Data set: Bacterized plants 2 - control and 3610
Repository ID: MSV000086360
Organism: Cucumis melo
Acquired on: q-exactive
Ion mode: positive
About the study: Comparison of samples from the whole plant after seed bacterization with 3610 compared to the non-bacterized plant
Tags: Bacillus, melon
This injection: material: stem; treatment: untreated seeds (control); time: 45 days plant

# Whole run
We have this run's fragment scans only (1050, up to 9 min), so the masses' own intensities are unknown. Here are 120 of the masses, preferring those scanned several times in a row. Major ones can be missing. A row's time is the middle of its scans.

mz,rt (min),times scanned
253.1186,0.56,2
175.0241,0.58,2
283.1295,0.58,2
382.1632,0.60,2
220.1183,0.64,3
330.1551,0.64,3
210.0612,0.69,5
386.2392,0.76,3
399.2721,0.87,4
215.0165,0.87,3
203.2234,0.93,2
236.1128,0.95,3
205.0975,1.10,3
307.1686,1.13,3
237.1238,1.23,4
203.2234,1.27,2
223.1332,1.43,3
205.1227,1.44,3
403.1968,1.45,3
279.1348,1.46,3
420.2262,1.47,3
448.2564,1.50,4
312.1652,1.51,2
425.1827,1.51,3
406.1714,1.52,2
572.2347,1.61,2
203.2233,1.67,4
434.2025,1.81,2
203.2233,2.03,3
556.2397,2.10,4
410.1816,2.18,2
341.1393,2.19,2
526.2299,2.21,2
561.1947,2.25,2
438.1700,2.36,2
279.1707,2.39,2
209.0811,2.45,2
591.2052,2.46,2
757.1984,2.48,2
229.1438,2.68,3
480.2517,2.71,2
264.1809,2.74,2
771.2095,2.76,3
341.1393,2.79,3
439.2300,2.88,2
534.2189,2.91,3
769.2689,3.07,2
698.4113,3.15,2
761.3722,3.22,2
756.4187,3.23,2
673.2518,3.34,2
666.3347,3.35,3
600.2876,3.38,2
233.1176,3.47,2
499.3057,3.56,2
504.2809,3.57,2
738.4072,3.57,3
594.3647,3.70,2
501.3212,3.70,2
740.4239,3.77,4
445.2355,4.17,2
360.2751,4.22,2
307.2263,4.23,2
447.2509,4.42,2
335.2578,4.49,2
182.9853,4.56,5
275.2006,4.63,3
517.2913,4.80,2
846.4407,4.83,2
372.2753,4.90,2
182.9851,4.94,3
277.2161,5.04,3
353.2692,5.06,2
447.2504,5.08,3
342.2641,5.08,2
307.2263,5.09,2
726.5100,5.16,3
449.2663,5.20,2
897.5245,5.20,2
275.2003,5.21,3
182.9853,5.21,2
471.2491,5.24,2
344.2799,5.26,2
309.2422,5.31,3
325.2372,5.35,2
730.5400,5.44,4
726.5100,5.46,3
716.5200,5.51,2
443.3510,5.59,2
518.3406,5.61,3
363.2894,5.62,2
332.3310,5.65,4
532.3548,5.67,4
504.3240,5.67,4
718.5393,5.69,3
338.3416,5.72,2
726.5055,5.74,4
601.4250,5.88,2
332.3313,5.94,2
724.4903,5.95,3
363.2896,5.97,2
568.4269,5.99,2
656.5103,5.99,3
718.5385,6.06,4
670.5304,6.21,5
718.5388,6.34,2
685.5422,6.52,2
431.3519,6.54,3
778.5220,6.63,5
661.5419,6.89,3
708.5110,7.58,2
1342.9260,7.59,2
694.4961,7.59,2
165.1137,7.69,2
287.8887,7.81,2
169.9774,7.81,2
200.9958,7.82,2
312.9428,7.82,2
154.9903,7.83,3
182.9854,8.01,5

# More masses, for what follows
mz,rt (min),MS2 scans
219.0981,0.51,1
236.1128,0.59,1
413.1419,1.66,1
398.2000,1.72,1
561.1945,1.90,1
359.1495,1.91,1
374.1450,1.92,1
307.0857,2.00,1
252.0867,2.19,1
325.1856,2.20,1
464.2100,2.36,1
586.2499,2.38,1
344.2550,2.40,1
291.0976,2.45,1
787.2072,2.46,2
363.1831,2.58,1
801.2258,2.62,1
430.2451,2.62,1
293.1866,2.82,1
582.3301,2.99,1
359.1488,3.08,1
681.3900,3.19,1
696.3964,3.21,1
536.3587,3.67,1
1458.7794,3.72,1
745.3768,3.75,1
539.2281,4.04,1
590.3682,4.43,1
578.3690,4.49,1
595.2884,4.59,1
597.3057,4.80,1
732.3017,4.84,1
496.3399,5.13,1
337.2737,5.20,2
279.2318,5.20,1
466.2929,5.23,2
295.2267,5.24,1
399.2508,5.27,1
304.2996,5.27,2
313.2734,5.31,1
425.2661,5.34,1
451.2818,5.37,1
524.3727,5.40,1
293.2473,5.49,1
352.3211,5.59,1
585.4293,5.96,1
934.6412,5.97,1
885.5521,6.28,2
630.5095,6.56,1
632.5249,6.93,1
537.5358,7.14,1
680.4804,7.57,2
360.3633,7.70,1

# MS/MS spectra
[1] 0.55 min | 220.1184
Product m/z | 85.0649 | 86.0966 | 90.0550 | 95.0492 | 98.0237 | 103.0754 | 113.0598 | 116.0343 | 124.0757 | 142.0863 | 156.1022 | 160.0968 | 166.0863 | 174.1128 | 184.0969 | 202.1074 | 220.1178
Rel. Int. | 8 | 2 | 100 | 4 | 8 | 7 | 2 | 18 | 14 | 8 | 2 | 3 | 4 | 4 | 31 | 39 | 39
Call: Neutral formula C9H17NO5 ([M+H]+); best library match pantothenic acid, SMILES CC(C)(CO)C(O)C(=O)NCCC(=O)O. (Organic oxygen compounds / Organooxygen compounds).
Peaks:
220.1178 precursor
202.1074 C9H16NO4+
184.0969 C9H14NO3+
174.1128 C8H16NO3+
166.0863 C9H12NO2+
160.0968 C7H14NO3+ (*CNC(=O)C(O)C(C)(C)CO)
156.1022 C8H14NO2+
142.0863 C7H12NO2+
124.0757 C7H10NO+
116.0343 C4H6NO3+ (*C(=O)NCCC(=O)O)
113.0598 C6H9O2+
103.0754 C5H11O2+ (*C(O)C(C)(C)CO)
98.0237 C4H4NO2+
95.0492 C6H7O+
90.0550 C3H8NO2+
86.0966 C5H12N+
85.0649 C5H9O+

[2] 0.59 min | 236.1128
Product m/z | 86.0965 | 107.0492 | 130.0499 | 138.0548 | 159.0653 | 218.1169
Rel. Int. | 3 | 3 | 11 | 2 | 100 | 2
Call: [M+NH4]+ of C9H14O6; best candidate, uncertain: triacetin, CC(=O)OCC(COC(C)=O)OC(C)=O. (p = 0.57).
Peaks:
159.0653 C7H11O4+
Possible structures for C9H14O6 [M+NH4]+ (probability):
triacetin, CC(=O)OCC(COC(C)=O)OC(C)=O 57%
1,1-diacetyloxypropan-2-yl acetate, CC(=O)OC(C)C(OC(C)=O)OC(C)=O 4%
other 39%

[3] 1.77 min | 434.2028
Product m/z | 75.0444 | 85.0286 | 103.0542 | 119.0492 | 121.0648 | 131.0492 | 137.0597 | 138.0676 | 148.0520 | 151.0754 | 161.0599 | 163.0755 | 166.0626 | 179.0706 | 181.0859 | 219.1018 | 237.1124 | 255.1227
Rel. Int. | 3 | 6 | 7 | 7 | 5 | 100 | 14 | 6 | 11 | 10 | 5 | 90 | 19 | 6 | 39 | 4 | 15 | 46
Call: Tentatively COc1cc(C=CCO)ccc1OC(CO)COC1OC(CO)C(O)C(O)C1O or a related isomer (C19H28O10, [M+NH4]+). (p = 0.52).
Peaks:
255.1227 C13H19O5+
237.1124 C13H17O4+
219.1018 C13H15O3+
181.0859 C10H13O3+
179.0706 C10H11O3+
166.0626 C9H10O3+•
163.0755 C10H11O2+
161.0599 C10H9O2+
151.0754 C9H11O2+
148.0520 C9H8O2+•
137.0597 C8H9O2+
131.0492 C9H7O+
121.0648 C8H9O+
119.0492 C8H7O+
103.0542 C8H7+
85.0286 C4H5O2+
Possible structures for C19H28O10 [M+NH4]+ (probability):
COc1cc(C=CCO)ccc1OC(CO)COC1OC(CO)C(O)C(O)C1O 28%
COc1cc(C=CCOC(CO)COC2OC(CO)C(O)C(O)C2O)ccc1O 13%
other 59%

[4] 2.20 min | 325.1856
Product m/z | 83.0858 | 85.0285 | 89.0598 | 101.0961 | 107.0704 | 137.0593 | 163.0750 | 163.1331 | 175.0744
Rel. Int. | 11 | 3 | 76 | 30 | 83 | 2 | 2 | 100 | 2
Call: Likely CCCCOCCOCCOC1OC(CO)C(O)C(O)C1O or a close isomer (C14H28O8, [M+H]+). (p = 0.72). Likely class: Organooxygen compounds.
Peaks:
163.1331 C8H19O3+
107.0704 C4H11O3+
101.0961 C6H13O+
89.0598 C4H9O2+
83.0858 C6H11+

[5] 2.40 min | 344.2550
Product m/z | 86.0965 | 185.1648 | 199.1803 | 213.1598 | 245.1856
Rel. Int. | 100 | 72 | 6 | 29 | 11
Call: Tentatively Val-Leu-Ile, CCC(C)C(NC(=O)C(CC(C)C)NC(=O)C(N)C(C)C)C(=O)O or a related isomer (C17H33N3O4, [M+H]+). (p = 0.51).
Peaks:
245.1856 C12H25N2O3+
213.1598 C11H21N2O2+
199.1803 C11H23N2O+
185.1648 C10H21N2O+
86.0965 C5H12N+

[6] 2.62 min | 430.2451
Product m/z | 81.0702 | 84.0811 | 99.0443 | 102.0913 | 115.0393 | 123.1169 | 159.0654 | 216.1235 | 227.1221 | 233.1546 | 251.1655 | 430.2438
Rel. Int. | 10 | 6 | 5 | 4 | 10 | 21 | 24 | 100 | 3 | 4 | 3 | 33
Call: Likely COC(=O)CCC(=O)OCCN1C(C)(C)CC(OC(=O)CCC(=O)OC)CC1(C)C (C21H35NO8, [M+H]+). (p = 0.77). Likely class: Carboxylic acids and derivatives.
Peaks:
430.2438 precursor
216.1235 C10H18NO4+
159.0654 C7H11O4+ (*CCOC(=O)CCC(=O)OC)
123.1169 C9H15+
115.0393 C5H7O3+ (*C(=O)CCC(=O)OC)
102.0913 C5H12NO+
99.0443 C5H7O2+
84.0811 C5H10N+ tetrahydropyridinium (piperidine type)
81.0702 C6H9+
Possible structures for C21H35NO8 [M+H]+ (probability):
COC(=O)CCC(=O)OCCN1C(C)(C)CC(OC(=O)CCC(=O)OC)CC1(C)C 77%
other 23%

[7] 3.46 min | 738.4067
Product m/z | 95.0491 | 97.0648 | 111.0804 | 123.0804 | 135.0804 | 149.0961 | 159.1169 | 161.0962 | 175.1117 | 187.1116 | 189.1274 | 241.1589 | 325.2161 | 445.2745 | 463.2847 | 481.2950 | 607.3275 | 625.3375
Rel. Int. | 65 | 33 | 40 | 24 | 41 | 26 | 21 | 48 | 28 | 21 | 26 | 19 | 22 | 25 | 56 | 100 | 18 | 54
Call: [M+NH4]+ of C38H56O13. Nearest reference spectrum Cucurbitacin B 2-O-beta-D-glucoside, CC(=O)OC(C)(C)C=CC(=O)C(C)(O)C1C(O)CC2(C)C3CC=C4C(CC(OC5OC(CO)C(O)C(O)C5O)C(=O)C4(C)C)C3(C)C(=O)CC12C; the fit is partial, so an isomer is as likely.
Peaks:
481.2950 C30H41O5+
325.2161 C22H29O2+
241.1589 C17H21O+
189.1274 C13H17O+
187.1116 C13H15O+
175.1117 C12H15O+
161.0962 C11H13O+
159.1169 C12H15+
149.0961 C10H13O+
135.0804 C9H11O+
123.0804 C8H11O+
111.0804 C7H11O+
97.0648 C6H9O+
95.0491 C6H7O+

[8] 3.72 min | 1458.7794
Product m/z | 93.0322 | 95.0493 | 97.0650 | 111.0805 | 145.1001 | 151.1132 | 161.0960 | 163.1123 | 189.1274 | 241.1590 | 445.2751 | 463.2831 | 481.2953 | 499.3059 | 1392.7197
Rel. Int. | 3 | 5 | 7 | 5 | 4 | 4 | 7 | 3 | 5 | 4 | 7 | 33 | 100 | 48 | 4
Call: Tentatively Cucurbitacin B 2-O-beta-D-glucoside, CC(=O)OC(C)(C)C=CC(=O)C(C)(O)C1C(O)CC2(C)C3CC=C4C(CC(OC5OC(CO)C(O)C(O)C5O)C(=O)C4(C)C)C3(C)C(=O)CC12C or a related isomer (C38H56O13, [2M+NH4]+). (p = 0.67). Likely class: Steroids and steroid derivatives. This ion alone may not settle the call.
Peaks:
499.3059 C30H43O6+
481.2953 C30H41O5+
463.2831 C30H39O4+
445.2751 C30H37O3+
189.1274 C13H17O+
161.0960 C11H13O+
111.0805 C7H11O+
97.0650 C6H9O+
95.0493 C6H7O+

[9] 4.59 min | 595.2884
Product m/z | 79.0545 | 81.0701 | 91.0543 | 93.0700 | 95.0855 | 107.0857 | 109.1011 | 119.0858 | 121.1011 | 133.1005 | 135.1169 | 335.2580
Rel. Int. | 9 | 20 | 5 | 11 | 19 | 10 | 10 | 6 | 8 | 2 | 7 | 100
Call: Probably LPI 18:3, C27H47O12P, as [M+H]+. (p = 0.74).
Peaks:
335.2580 C21H35O3+
135.1169 C10H15+
121.1011 C9H13+
119.0858 C9H11+
109.1011 C8H13+
107.0857 C8H11+
95.0855 C7H11+
93.0700 C7H9+
91.0543 C7H7+
81.0701 C6H9+
79.0545 C6H7+

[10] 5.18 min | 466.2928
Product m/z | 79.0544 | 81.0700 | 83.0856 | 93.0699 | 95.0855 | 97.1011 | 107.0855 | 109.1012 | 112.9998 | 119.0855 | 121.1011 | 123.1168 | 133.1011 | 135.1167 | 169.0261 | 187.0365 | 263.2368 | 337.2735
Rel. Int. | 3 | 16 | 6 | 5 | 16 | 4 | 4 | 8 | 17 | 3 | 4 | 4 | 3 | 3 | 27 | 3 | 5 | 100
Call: Tentatively CCCCCC=CCC=CCCCCCCCC(=O)OCC(O)COP(=O)(O)OC or a related isomer (C22H41O7P, [M+NH4]+). (p = 0.52). Likely class: Glycerophospholipids.
Peaks:
337.2735 C21H37O3+
263.2368 C18H31O+
169.0261 C4H10O5P+
123.1168 C9H15+
112.9998 CH6O4P+
109.1012 C8H13+
95.0855 C7H11+
93.0699 C7H9+
83.0856 C6H11+
81.0700 C6H9+

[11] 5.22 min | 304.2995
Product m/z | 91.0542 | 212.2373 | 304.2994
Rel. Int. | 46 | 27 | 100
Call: [M]+ of C21H38N: Benzododecinium, CCCCCCCCCCCC[N+](C)(C)Cc1ccccc1, or an isomer much like it. (p = 0.97).
Peaks:
304.2994 precursor
212.2373 C14H30N+
91.0542 C7H7+

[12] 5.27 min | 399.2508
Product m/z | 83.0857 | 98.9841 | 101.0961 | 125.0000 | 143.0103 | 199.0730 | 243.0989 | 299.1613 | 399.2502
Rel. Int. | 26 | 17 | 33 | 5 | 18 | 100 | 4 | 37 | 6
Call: [M+H]+, C18H39O7P, CCCCOCCOP(=O)(OCCOCCCC)OCCOCCCC, Tri(butoxyethyl)phosphate [level 2]. Class: Organic acids and derivatives > Organic phosphoric acids and derivatives.
Peaks:
399.2502 precursor
299.1613 C12H28O6P+ (*OP(=O)(OCCOCCCC)OCCOCCCC)
243.0989 C8H20O6P+
199.0730 C6H16O5P+
143.0103 C2H8O5P+
125.0000 C2H6O4P+
101.0961 C6H13O+ (*CCOCCCC)
98.9841 H4O4P+
83.0857 C6H11+

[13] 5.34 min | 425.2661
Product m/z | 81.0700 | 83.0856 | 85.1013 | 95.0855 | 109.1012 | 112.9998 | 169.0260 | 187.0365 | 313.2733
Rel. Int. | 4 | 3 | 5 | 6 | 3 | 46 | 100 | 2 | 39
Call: Tentatively CCCCCCCCCCCCCCCC(=O)OCC(O)COP(=O)(O)OC or a related isomer (C20H41O7P, [M+H]+). (p = 0.62). Likely class: Glycerophospholipids.
Peaks:
313.2733 C19H37O3+
169.0260 C4H10O5P+
112.9998 CH6O4P+
95.0855 C7H11+
85.1013 C6H13+

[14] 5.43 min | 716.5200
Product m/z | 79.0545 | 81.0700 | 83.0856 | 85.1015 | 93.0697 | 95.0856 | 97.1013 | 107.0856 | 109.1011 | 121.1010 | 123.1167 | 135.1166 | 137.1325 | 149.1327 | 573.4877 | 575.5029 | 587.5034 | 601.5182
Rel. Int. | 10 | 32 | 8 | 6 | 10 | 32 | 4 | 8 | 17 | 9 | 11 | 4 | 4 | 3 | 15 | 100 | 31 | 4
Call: Level 3: PE 34:2 | C39H74NO8P | [M+H]+.
Peaks:
587.5034 C38H67O4+
575.5029 C37H67O4+
573.4877 C37H65O4+
135.1166 C10H15+
123.1167 C9H15+
121.1010 C9H13+
109.1011 C8H13+
107.0856 C8H11+
95.0856 C7H11+
93.0697 C7H9+
85.1015 C6H13+
83.0856 C6H11+
81.0700 C6H9+
79.0545 C6H7+

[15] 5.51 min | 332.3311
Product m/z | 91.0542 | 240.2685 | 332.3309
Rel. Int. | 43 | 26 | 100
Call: [M]+ of C23H42N: Benzyl-dimethyl-tetradecylammonium, CCCCCCCCCCCCCC[N+](C)(C)Cc1ccccc1, or an isomer much like it. (p = 0.97). Likely class: Benzene and substituted derivatives.
Peaks:
332.3309 precursor
240.2685 C16H34N+
91.0542 C7H7+

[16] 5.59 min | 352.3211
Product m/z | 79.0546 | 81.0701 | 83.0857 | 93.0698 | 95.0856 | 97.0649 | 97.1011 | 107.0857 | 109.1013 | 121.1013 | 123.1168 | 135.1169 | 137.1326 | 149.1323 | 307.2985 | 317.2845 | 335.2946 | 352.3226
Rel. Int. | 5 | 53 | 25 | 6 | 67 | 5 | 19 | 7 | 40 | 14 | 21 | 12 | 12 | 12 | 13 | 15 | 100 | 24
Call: Tentatively the lipid FA 22:3 (C22H38O2, [M+NH4]+). (p = 0.54).
Peaks:
352.3226 precursor
335.2946 C22H39O2+
317.2845 C22H37O+
307.2985 C21H39O+
149.1323 C11H17+
137.1326 C10H17+
135.1169 C10H15+
123.1168 C9H15+
121.1013 C9H13+
109.1013 C8H13+
107.0857 C8H11+
97.1011 C7H13+
97.0649 C6H9O+
95.0856 C7H11+
93.0698 C7H9+
83.0857 C6H11+
81.0701 C6H9+
79.0546 C6H7+

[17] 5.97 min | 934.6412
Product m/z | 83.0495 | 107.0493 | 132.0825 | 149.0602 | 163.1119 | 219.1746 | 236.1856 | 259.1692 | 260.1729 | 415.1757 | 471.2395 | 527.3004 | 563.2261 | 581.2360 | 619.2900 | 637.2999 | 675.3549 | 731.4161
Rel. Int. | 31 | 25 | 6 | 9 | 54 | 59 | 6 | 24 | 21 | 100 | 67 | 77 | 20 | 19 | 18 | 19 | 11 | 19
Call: Likely CC(C)(C)c1cc(CCC(=O)OCC(CO)(COC(=O)CCc2cc(C(C)(C)C)c(O)c(C(C)(C)C)c2)COC(=O)CCc2cc(C(C)(C)C)c(O)c(C(C)(C)C)c2)cc(C(C)(C)C)c1O (C56H84O10, [M+NH4]+). (p = 0.73).
Peaks:
637.2999 C36H45O10+
581.2360 C32H37O10+
527.3004 C31H43O7+
471.2395 C27H35O7+
415.1757 C23H27O7+
259.1692 C17H23O2+
236.1856 C11H26NO4+
219.1746 C15H23O+ (*Cc1cc(C(C)(C)C)c(O)c(C(C)(C)C)c1)
163.1119 C11H15O+
149.0602 C9H9O2+
107.0493 C7H7O+ hydroxybenzyl
83.0495 C5H7O+
Possible structures for C56H84O10 [M+NH4]+ (probability):
CC(C)(C)c1cc(CCC(=O)OCC(CO)(COC(=O)CCc2cc(C(C)(C)C)c(O)c(C(C)(C)C)c2)COC(=O)CCc2cc(C(C)(C)C)c(O)c(C(C)(C)C)c2)cc(C(C)(C)C)c1O 73%
other 27%

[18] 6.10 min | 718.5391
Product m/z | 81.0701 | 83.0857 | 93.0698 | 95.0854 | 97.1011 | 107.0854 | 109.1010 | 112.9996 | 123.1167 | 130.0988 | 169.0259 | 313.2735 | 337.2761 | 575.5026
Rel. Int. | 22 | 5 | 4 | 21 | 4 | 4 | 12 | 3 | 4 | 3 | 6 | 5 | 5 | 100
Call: Tentatively 1-palmitoyl-2-linoleoyl-glycero-3-phosphoethanol, CCCCCC=CCC=CCCCCCCCC(=O)OC(COC(=O)CCCCCCCCCCCCCCC)COP(=O)(O)OCC or a related isomer (C39H73O8P, [M+NH4]+). (p = 0.65).
Peaks:
575.5026 C37H67O4+
313.2735 C19H37O3+
169.0259 C4H10O5P+
109.1010 C8H13+
107.0854 C8H11+
95.0854 C7H11+
93.0698 C7H9+
83.0857 C6H11+
81.0701 C6H9+

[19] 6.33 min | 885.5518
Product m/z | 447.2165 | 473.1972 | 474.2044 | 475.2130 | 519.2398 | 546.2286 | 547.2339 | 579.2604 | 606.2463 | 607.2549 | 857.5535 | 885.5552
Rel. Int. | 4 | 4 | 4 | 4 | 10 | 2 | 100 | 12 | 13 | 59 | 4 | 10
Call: Tentatively Pheophytin-b, C=Cc1c(C)c2cc3nc(c4c5[nH]c(cc6nc(cc1[nH]2)C(C=O)=C6CC)c(C)c5C(=O)C4C(=O)OC)C(CCC(=O)OCC=C(C)CCCC(C)CCCC(C)CCCC(C)C)C3C or a related isomer (C55H72N4O6, [M+H]+). (p = 0.66). Likely class: Tetrapyrroles and derivatives.
Peaks:
885.5552 precursor
857.5535 C54H73N4O5+
607.2549 C35H35N4O6+
606.2463 C35H34N4O6+•
579.2604 C34H35N4O5+
547.2339 C33H31N4O4+
519.2398 C32H31N4O3+

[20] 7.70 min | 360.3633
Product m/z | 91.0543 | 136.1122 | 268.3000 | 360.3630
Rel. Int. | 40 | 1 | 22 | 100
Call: [M]+ of C25H46N: Cetalkonium, CCCCCCCCCCCCCCCC[N+](C)(C)Cc1ccccc1, or an isomer much like it. (p = 0.94). Likely class: Benzene and substituted derivatives.
Peaks:
360.3630 precursor
268.3000 C18H38N+
91.0543 C7H7+
Possible structures for C25H46N [M]+ (probability):
Cetalkonium, CCCCCCCCCCCCCCCC[N+](C)(C)Cc1ccccc1 47%
other 53%

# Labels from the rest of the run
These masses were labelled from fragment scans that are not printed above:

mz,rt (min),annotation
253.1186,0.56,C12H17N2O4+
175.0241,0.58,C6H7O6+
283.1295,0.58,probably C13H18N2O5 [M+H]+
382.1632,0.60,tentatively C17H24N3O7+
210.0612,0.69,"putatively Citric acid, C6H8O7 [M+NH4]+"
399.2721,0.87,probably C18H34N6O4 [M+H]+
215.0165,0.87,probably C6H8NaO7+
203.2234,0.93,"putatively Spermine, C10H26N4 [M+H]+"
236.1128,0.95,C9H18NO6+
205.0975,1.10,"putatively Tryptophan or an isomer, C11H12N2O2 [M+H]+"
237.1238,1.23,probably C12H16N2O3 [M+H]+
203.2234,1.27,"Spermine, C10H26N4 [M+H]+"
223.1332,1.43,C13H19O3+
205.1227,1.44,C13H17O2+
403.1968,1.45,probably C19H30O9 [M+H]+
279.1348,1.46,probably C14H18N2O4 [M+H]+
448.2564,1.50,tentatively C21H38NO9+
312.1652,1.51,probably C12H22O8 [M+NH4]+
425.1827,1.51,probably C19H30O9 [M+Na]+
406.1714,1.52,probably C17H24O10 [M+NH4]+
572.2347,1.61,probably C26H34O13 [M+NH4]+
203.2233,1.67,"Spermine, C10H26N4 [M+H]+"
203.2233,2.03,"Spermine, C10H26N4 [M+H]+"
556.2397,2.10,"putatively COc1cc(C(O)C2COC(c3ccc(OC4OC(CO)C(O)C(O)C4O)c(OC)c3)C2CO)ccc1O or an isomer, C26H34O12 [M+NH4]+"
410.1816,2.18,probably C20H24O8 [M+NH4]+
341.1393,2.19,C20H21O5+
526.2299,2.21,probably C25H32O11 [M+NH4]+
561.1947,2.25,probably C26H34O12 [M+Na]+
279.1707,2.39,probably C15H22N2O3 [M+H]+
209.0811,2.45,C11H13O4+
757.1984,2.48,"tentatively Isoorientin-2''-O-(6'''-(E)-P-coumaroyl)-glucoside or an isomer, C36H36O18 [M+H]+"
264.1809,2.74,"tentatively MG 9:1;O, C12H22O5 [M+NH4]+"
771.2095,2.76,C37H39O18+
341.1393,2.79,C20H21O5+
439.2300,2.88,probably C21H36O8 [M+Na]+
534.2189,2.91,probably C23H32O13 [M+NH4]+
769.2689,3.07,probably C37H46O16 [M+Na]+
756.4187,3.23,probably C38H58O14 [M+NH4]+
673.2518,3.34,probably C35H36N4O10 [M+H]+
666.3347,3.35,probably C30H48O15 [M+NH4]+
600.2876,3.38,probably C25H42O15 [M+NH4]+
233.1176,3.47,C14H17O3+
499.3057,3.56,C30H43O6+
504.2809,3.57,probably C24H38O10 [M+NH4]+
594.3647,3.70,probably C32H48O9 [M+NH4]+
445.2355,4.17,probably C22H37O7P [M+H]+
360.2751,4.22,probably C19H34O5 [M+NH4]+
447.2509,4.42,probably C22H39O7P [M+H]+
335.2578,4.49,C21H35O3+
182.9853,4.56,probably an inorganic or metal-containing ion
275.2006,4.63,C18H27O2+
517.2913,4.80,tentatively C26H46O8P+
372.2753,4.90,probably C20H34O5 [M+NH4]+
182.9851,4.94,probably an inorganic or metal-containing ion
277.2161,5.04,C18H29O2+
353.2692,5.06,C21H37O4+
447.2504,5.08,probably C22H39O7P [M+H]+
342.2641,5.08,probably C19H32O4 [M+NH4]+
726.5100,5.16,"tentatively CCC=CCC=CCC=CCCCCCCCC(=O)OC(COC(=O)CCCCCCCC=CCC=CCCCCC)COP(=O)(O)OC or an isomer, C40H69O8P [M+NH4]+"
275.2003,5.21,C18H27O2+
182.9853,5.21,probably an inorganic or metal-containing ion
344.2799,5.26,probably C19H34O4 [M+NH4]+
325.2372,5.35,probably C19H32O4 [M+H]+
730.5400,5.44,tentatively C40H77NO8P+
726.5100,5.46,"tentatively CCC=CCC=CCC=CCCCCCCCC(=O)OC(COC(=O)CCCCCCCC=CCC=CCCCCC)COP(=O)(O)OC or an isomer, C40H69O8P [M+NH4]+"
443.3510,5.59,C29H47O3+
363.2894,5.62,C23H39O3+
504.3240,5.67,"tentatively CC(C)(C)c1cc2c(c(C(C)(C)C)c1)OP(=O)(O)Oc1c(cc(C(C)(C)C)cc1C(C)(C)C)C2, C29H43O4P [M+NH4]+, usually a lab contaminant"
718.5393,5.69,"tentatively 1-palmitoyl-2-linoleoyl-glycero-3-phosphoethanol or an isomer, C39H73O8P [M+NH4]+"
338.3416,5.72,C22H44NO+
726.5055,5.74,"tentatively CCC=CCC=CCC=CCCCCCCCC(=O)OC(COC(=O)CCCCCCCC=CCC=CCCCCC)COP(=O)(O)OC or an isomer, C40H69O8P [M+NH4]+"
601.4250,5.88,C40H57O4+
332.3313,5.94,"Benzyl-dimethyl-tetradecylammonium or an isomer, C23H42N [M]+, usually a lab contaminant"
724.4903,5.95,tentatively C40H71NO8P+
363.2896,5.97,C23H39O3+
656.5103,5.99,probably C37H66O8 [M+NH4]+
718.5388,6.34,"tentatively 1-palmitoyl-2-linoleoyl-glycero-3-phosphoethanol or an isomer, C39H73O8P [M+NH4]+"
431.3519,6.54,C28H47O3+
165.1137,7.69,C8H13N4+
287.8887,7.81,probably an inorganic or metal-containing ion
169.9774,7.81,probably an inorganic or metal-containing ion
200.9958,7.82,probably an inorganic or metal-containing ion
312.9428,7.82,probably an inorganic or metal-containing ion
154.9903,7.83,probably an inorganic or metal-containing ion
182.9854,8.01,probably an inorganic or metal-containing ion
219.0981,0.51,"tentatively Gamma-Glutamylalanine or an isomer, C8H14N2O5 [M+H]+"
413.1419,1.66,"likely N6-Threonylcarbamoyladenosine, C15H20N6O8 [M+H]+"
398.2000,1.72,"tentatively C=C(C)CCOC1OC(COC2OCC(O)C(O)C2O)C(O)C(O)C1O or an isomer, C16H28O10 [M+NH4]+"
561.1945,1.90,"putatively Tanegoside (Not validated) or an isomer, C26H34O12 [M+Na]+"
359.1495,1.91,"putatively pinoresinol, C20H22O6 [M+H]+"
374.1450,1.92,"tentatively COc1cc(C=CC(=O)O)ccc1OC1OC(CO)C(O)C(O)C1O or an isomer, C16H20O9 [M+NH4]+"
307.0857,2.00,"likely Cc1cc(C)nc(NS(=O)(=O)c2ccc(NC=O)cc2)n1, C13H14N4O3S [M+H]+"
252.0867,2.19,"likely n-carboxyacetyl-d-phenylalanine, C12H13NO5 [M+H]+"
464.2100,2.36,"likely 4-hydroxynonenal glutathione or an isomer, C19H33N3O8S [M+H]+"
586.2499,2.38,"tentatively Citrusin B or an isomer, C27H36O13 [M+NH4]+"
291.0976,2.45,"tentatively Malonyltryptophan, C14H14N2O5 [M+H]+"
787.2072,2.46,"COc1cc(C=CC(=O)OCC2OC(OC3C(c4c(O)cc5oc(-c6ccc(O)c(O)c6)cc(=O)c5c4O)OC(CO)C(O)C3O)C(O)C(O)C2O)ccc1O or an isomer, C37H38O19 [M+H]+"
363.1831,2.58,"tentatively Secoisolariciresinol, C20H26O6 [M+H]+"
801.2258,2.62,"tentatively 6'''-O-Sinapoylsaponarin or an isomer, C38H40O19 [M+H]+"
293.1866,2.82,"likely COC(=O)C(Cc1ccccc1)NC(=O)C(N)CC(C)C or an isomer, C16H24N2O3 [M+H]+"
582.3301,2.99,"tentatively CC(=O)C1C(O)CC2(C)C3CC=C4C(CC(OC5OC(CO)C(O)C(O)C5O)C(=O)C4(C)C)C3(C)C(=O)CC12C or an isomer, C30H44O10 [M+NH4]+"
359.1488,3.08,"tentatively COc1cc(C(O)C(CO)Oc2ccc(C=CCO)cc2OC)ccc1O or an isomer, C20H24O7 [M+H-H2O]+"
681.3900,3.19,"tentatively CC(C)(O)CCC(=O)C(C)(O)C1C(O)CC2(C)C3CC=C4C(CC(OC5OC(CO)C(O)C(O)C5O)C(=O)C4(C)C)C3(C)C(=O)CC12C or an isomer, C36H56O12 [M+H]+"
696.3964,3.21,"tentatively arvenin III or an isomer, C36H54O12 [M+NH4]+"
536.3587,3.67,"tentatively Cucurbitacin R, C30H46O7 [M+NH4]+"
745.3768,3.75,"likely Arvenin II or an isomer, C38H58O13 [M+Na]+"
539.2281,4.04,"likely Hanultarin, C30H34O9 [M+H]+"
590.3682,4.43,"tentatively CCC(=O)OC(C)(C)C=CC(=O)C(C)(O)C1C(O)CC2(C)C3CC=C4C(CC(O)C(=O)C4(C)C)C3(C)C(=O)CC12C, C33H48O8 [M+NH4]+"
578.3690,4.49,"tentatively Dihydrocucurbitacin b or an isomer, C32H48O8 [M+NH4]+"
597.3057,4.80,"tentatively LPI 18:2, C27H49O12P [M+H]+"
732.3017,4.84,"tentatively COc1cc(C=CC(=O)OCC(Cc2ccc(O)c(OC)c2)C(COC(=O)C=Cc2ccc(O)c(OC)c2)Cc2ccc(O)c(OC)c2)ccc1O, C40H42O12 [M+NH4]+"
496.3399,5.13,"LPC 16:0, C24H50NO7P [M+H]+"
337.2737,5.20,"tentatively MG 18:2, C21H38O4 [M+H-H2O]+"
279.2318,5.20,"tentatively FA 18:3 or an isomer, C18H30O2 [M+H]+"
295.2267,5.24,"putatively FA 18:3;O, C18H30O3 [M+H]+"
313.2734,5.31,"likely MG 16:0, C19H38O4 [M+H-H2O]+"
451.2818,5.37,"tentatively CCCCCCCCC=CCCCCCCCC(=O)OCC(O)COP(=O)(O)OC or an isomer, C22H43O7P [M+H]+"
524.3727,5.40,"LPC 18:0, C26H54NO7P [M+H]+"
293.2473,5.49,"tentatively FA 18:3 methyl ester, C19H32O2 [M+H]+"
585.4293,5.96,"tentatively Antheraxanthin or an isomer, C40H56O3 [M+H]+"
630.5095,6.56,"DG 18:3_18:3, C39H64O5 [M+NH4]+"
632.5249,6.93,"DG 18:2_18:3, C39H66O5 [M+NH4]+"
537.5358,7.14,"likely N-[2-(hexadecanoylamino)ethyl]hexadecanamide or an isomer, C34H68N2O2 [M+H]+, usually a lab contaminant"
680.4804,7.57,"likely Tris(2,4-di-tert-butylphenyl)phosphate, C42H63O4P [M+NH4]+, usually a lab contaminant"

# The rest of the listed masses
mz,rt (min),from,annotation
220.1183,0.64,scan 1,"putatively pantothenic acid, C9H17NO5 [M+H]+"
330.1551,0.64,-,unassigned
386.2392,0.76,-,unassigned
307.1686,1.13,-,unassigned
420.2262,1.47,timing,probably [M+NH4]+ of the molecule that gives 403.1968 (C19H30O9)
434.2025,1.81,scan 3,"tentatively COc1cc(C=CCO)ccc1OC(CO)COC1OC(CO)C(O)C(O)C1O or an isomer, C19H28O10 [M+NH4]+"
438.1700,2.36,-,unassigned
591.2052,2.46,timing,probably [M+Na]+ of the molecule that gives 586.2499 (tentatively Citrusin B or an isomer)
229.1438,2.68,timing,probably [M+H-H2O]+ of the molecule that gives 264.1809 (tentatively MG 9:1;O)
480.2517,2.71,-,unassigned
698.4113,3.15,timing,probably [M+NH4]+ of the molecule that gives 681.3900 (C36H56O12)
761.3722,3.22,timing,probably [M+Na]+ of the molecule that gives 756.4187 (C38H58O14)
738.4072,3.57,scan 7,"tentatively Cucurbitacin B 2-O-beta-D-glucoside or an isomer, C38H56O13 [M+NH4]+"
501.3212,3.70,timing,probably [M+H-H2O]+ of the molecule that gives 536.3587 (tentatively Cucurbitacin R)
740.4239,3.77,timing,probably [M+NH4]+ of the molecule that gives 745.3768 (likely Arvenin II or an isomer)
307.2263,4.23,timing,probably [M+H-2H2O]+ of the molecule that gives 360.2751 (C19H34O5)
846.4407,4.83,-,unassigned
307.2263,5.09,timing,probably [M+H-H2O]+ of the molecule that gives 342.2641 (C19H32O4)
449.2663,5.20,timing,probably [M+H]+ of the molecule that gives 466.2929 (tentatively CCCCCC=CCC=CCCCCCCCC(=O)OCC(O)COP(=O)(O)OC or an isomer)
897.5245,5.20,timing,probably [2M+H]+ of the molecule that gives 466.2929 (tentatively CCCCCC=CCC=CCCCCCCCC(=O)OCC(O)COP(=O)(O)OC or an isomer)
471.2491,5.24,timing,probably [M+Na]+ of the molecule that gives 466.2929 (tentatively CCCCCC=CCC=CCCCCCCCC(=O)OCC(O)COP(=O)(O)OC or an isomer)
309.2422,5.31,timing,probably [M+H-H2O]+ of the molecule that gives 344.2799 (C19H34O4)
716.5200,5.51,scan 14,"PE 34:2, C39H74NO8P [M+H]+"
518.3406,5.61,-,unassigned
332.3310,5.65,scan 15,"Benzyl-dimethyl-tetradecylammonium or an isomer, C23H42N [M]+, usually a lab contaminant"
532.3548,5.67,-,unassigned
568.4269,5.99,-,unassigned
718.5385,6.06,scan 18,"tentatively 1-palmitoyl-2-linoleoyl-glycero-3-phosphoethanol or an isomer, C39H73O8P [M+NH4]+"
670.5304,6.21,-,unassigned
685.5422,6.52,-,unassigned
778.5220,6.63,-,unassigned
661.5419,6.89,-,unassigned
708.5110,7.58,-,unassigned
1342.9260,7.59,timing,"probably [2M+NH4]+ of the molecule that gives 680.4804 (likely Tris(2,4-di-tert-butylphenyl)phosphate), usually a lab contaminant"
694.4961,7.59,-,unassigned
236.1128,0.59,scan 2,"tentatively triacetin, C9H14O6 [M+NH4]+"
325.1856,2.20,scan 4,"likely CCCCOCCOCCOC1OC(CO)C(O)C(O)C1O or an isomer, C14H28O8 [M+H]+, usually a lab contaminant"
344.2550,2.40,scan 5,"tentatively Val-Leu-Ile or an isomer, C17H33N3O4 [M+H]+"
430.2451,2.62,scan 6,"likely COC(=O)CCC(=O)OCCN1C(C)(C)CC(OC(=O)CCC(=O)OC)CC1(C)C, C21H35NO8 [M+H]+, usually a lab contaminant"
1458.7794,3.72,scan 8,"tentatively Cucurbitacin B 2-O-beta-D-glucoside or an isomer, C38H56O13 [2M+NH4]+"
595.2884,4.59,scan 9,"likely LPI 18:3, C27H47O12P [M+H]+"
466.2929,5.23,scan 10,"tentatively CCCCCC=CCC=CCCCCCCCC(=O)OCC(O)COP(=O)(O)OC or an isomer, C22H41O7P [M+NH4]+"
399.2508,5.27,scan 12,"putatively Tri(butoxyethyl)phosphate, C18H39O7P [M+H]+, usually a lab contaminant"
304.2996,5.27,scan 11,"Benzododecinium or an isomer, C21H38N [M]+, usually a lab contaminant"
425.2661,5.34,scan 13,"tentatively CCCCCCCCCCCCCCCC(=O)OCC(O)COP(=O)(O)OC or an isomer, C20H41O7P [M+H]+"
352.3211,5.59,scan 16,"tentatively FA 22:3, C22H38O2 [M+NH4]+"
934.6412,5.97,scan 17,"likely CC(C)(C)c1cc(CCC(=O)OCC(CO)(COC(=O)CCc2cc(C(C)(C)C)c(O)c(C(C)(C)C)c2)COC(=O)CCc2cc(C(C)(C)C)c(O)c(C(C)(C)C)c2)cc(C(C)(C)C)c1O, C56H84O10 [M+NH4]+, usually a lab contaminant"
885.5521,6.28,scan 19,"tentatively Pheophytin-b or an isomer, C55H72N4O6 [M+H]+"
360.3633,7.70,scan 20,"Cetalkonium or an isomer, C25H46N [M]+, usually a lab contaminant"

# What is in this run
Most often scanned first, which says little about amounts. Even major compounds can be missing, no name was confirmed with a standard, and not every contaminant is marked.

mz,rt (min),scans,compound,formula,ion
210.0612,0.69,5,putatively Citric acid,C6H8O7,[M+NH4]+
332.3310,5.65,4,"Benzyl-dimethyl-tetradecylammonium or an isomer, usually a lab contaminant",C23H42N,[M]+
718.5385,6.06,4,tentatively 1-palmitoyl-2-linoleoyl-glycero-3-phosphoethanol or an isomer,C39H73O8P,[M+NH4]+
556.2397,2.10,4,putatively COc1cc(C(O)C2COC(c3ccc(OC4OC(CO)C(O)C(O)C4O)c(OC)c3)C2CO)ccc1O or an isomer,C26H34O12,[M+NH4]+
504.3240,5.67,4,"tentatively CC(C)(C)c1cc2c(c(C(C)(C)C)c1)OP(=O)(O)Oc1c(cc(C(C)(C)C)cc1C(C)(C)C)C2, usually a lab contaminant",C29H43O4P,[M+NH4]+
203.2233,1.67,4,Spermine,C10H26N4,[M+H]+
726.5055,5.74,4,tentatively CCC=CCC=CCC=CCCCCCCCC(=O)OC(COC(=O)CCCCCCCC=CCC=CCCCCC)COP(=O)(O)OC or an isomer,C40H69O8P,[M+NH4]+
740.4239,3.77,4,likely Arvenin II or an isomer,C38H58O13,probably [M+NH4]+
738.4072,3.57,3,tentatively Cucurbitacin B 2-O-beta-D-glucoside or an isomer,C38H56O13,[M+NH4]+
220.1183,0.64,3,putatively pantothenic acid,C9H17NO5,[M+H]+
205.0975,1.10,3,putatively Tryptophan or an isomer,C11H12N2O2,[M+H]+
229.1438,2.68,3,tentatively MG 9:1;O,C12H22O5,probably [M+H-H2O]+
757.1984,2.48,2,tentatively Isoorientin-2''-O-(6'''-(E)-P-coumaroyl)-glucoside or an isomer,C36H36O18,[M+H]+
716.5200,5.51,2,PE 34:2,C39H74NO8P,[M+H]+
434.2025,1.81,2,tentatively COc1cc(C=CCO)ccc1OC(CO)COC1OC(CO)C(O)C(O)C1O or an isomer,C19H28O10,[M+NH4]+
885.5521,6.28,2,tentatively Pheophytin-b or an isomer,C55H72N4O6,[M+H]+
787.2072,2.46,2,COc1cc(C=CC(=O)OCC2OC(OC3C(c4c(O)cc5oc(-c6ccc(O)c(O)c6)cc(=O)c5c4O)OC(CO)C(O)C3O)C(O)C(O)C2O)ccc1O or an isomer,C37H38O19,[M+H]+
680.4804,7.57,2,"likely Tris(2,4-di-tert-butylphenyl)phosphate, usually a lab contaminant",C42H63O4P,[M+NH4]+
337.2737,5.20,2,tentatively MG 18:2,C21H38O4,[M+H-H2O]+
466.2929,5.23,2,tentatively CCCCCC=CCC=CCCCCCCCC(=O)OCC(O)COP(=O)(O)OC or an isomer,C22H41O7P,[M+NH4]+
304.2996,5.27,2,"Benzododecinium or an isomer, usually a lab contaminant",C21H38N,[M]+
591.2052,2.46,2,tentatively Citrusin B or an isomer,C27H36O13,probably [M+Na]+
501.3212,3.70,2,tentatively Cucurbitacin R,C30H46O7,probably [M+H-H2O]+
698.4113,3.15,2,tentatively CC(C)(O)CCC(=O)C(C)(O)C1C(O)CC2(C)C3CC=C4C(CC(OC5OC(CO)C(O)C(O)C5O)C(=O)C4(C)C)C3(C)C(=O)CC12C or an isomer,C36H56O12,probably [M+NH4]+
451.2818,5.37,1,tentatively CCCCCCCCC=CCCCCCCCC(=O)OCC(O)COP(=O)(O)OC or an isomer,C22H43O7P,[M+H]+
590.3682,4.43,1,tentatively CCC(=O)OC(C)(C)C=CC(=O)C(C)(O)C1C(O)CC2(C)C3CC=C4C(CC(O)C(=O)C4(C)C)C3(C)C(=O)CC12C,C33H48O8,[M+NH4]+
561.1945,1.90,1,putatively Tanegoside (Not validated) or an isomer,C26H34O12,[M+Na]+
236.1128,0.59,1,tentatively triacetin,C9H14O6,[M+NH4]+
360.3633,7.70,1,"Cetalkonium or an isomer, usually a lab contaminant",C25H46N,[M]+
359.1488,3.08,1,tentatively COc1cc(C(O)C(CO)Oc2ccc(C=CCO)cc2OC)ccc1O or an isomer,C20H24O7,[M+H-H2O]+
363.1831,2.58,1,tentatively Secoisolariciresinol,C20H26O6,[M+H]+
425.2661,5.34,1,tentatively CCCCCCCCCCCCCCCC(=O)OCC(O)COP(=O)(O)OC or an isomer,C20H41O7P,[M+H]+
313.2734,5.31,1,likely MG 16:0,C19H38O4,[M+H-H2O]+
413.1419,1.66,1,likely N6-Threonylcarbamoyladenosine,C15H20N6O8,[M+H]+
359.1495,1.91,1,putatively pinoresinol,C20H22O6,[M+H]+
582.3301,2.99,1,tentatively CC(=O)C1C(O)CC2(C)C3CC=C4C(CC(OC5OC(CO)C(O)C(O)C5O)C(=O)C4(C)C)C3(C)C(=O)CC12C or an isomer,C30H44O10,[M+NH4]+
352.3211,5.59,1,tentatively FA 22:3,C22H38O2,[M+NH4]+
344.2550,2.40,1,tentatively Val-Leu-Ile or an isomer,C17H33N3O4,[M+H]+
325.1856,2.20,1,"likely CCCCOCCOCCOC1OC(CO)C(O)C(O)C1O or an isomer, usually a lab contaminant",C14H28O8,[M+H]+
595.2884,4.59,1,likely LPI 18:3,C27H47O12P,[M+H]+
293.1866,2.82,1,likely COC(=O)C(Cc1ccccc1)NC(=O)C(N)CC(C)C or an isomer,C16H24N2O3,[M+H]+
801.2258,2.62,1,tentatively 6'''-O-Sinapoylsaponarin or an isomer,C38H40O19,[M+H]+
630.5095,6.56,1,DG 18:3_18:3,C39H64O5,[M+NH4]+
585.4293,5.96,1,tentatively Antheraxanthin or an isomer,C40H56O3,[M+H]+
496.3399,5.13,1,LPC 16:0,C24H50NO7P,[M+H]+
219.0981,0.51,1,tentatively Gamma-Glutamylalanine or an isomer,C8H14N2O5,[M+H]+
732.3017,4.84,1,tentatively COc1cc(C=CC(=O)OCC(Cc2ccc(O)c(OC)c2)C(COC(=O)C=Cc2ccc(O)c(OC)c2)Cc2ccc(O)c(OC)c2)ccc1O,C40H42O12,[M+NH4]+
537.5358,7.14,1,"likely N-[2-(hexadecanoylamino)ethyl]hexadecanamide or an isomer, usually a lab contaminant",C34H68N2O2,[M+H]+
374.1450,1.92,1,tentatively COc1cc(C=CC(=O)O)ccc1OC1OC(CO)C(O)C(O)C1O or an isomer,C16H20O9,[M+NH4]+
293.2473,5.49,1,tentatively FA 18:3 methyl ester,C19H32O2,[M+H]+
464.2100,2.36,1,likely 4-hydroxynonenal glutathione or an isomer,C19H33N3O8S,[M+H]+
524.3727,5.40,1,LPC 18:0,C26H54NO7P,[M+H]+
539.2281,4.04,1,likely Hanultarin,C30H34O9,[M+H]+
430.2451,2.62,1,"likely COC(=O)CCC(=O)OCCN1C(C)(C)CC(OC(=O)CCC(=O)OC)CC1(C)C, usually a lab contaminant",C21H35NO8,[M+H]+
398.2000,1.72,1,tentatively C=C(C)CCOC1OC(COC2OCC(O)C(O)C2O)C(O)C(O)C1O or an isomer,C16H28O10,[M+NH4]+
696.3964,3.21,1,tentatively arvenin III or an isomer,C36H54O12,[M+NH4]+
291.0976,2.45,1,tentatively Malonyltryptophan,C14H14N2O5,[M+H]+
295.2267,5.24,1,putatively FA 18:3;O,C18H30O3,[M+H]+
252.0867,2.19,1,likely n-carboxyacetyl-d-phenylalanine,C12H13NO5,[M+H]+
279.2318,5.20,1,tentatively FA 18:3 or an isomer,C18H30O2,[M+H]+
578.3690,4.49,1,tentatively Dihydrocucurbitacin b or an isomer,C32H48O8,[M+NH4]+
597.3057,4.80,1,tentatively LPI 18:2,C27H49O12P,[M+H]+
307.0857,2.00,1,likely Cc1cc(C)nc(NS(=O)(=O)c2ccc(NC=O)cc2)n1,C13H14N4O3S,[M+H]+
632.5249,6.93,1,DG 18:2_18:3,C39H66O5,[M+NH4]+
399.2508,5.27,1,"putatively Tri(butoxyethyl)phosphate, usually a lab contaminant",C18H39O7P,[M+H]+
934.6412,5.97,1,"likely CC(C)(C)c1cc(CCC(=O)OCC(CO)(COC(=O)CCc2cc(C(C)(C)C)c(O)c(C(C)(C)C)c2)COC(=O)CCc2cc(C(C)(C)C)c(O)c(C(C)(C)C)c2)cc(C(C)(C)C)c1O, usually a lab contaminant",C56H84O10,[M+NH4]+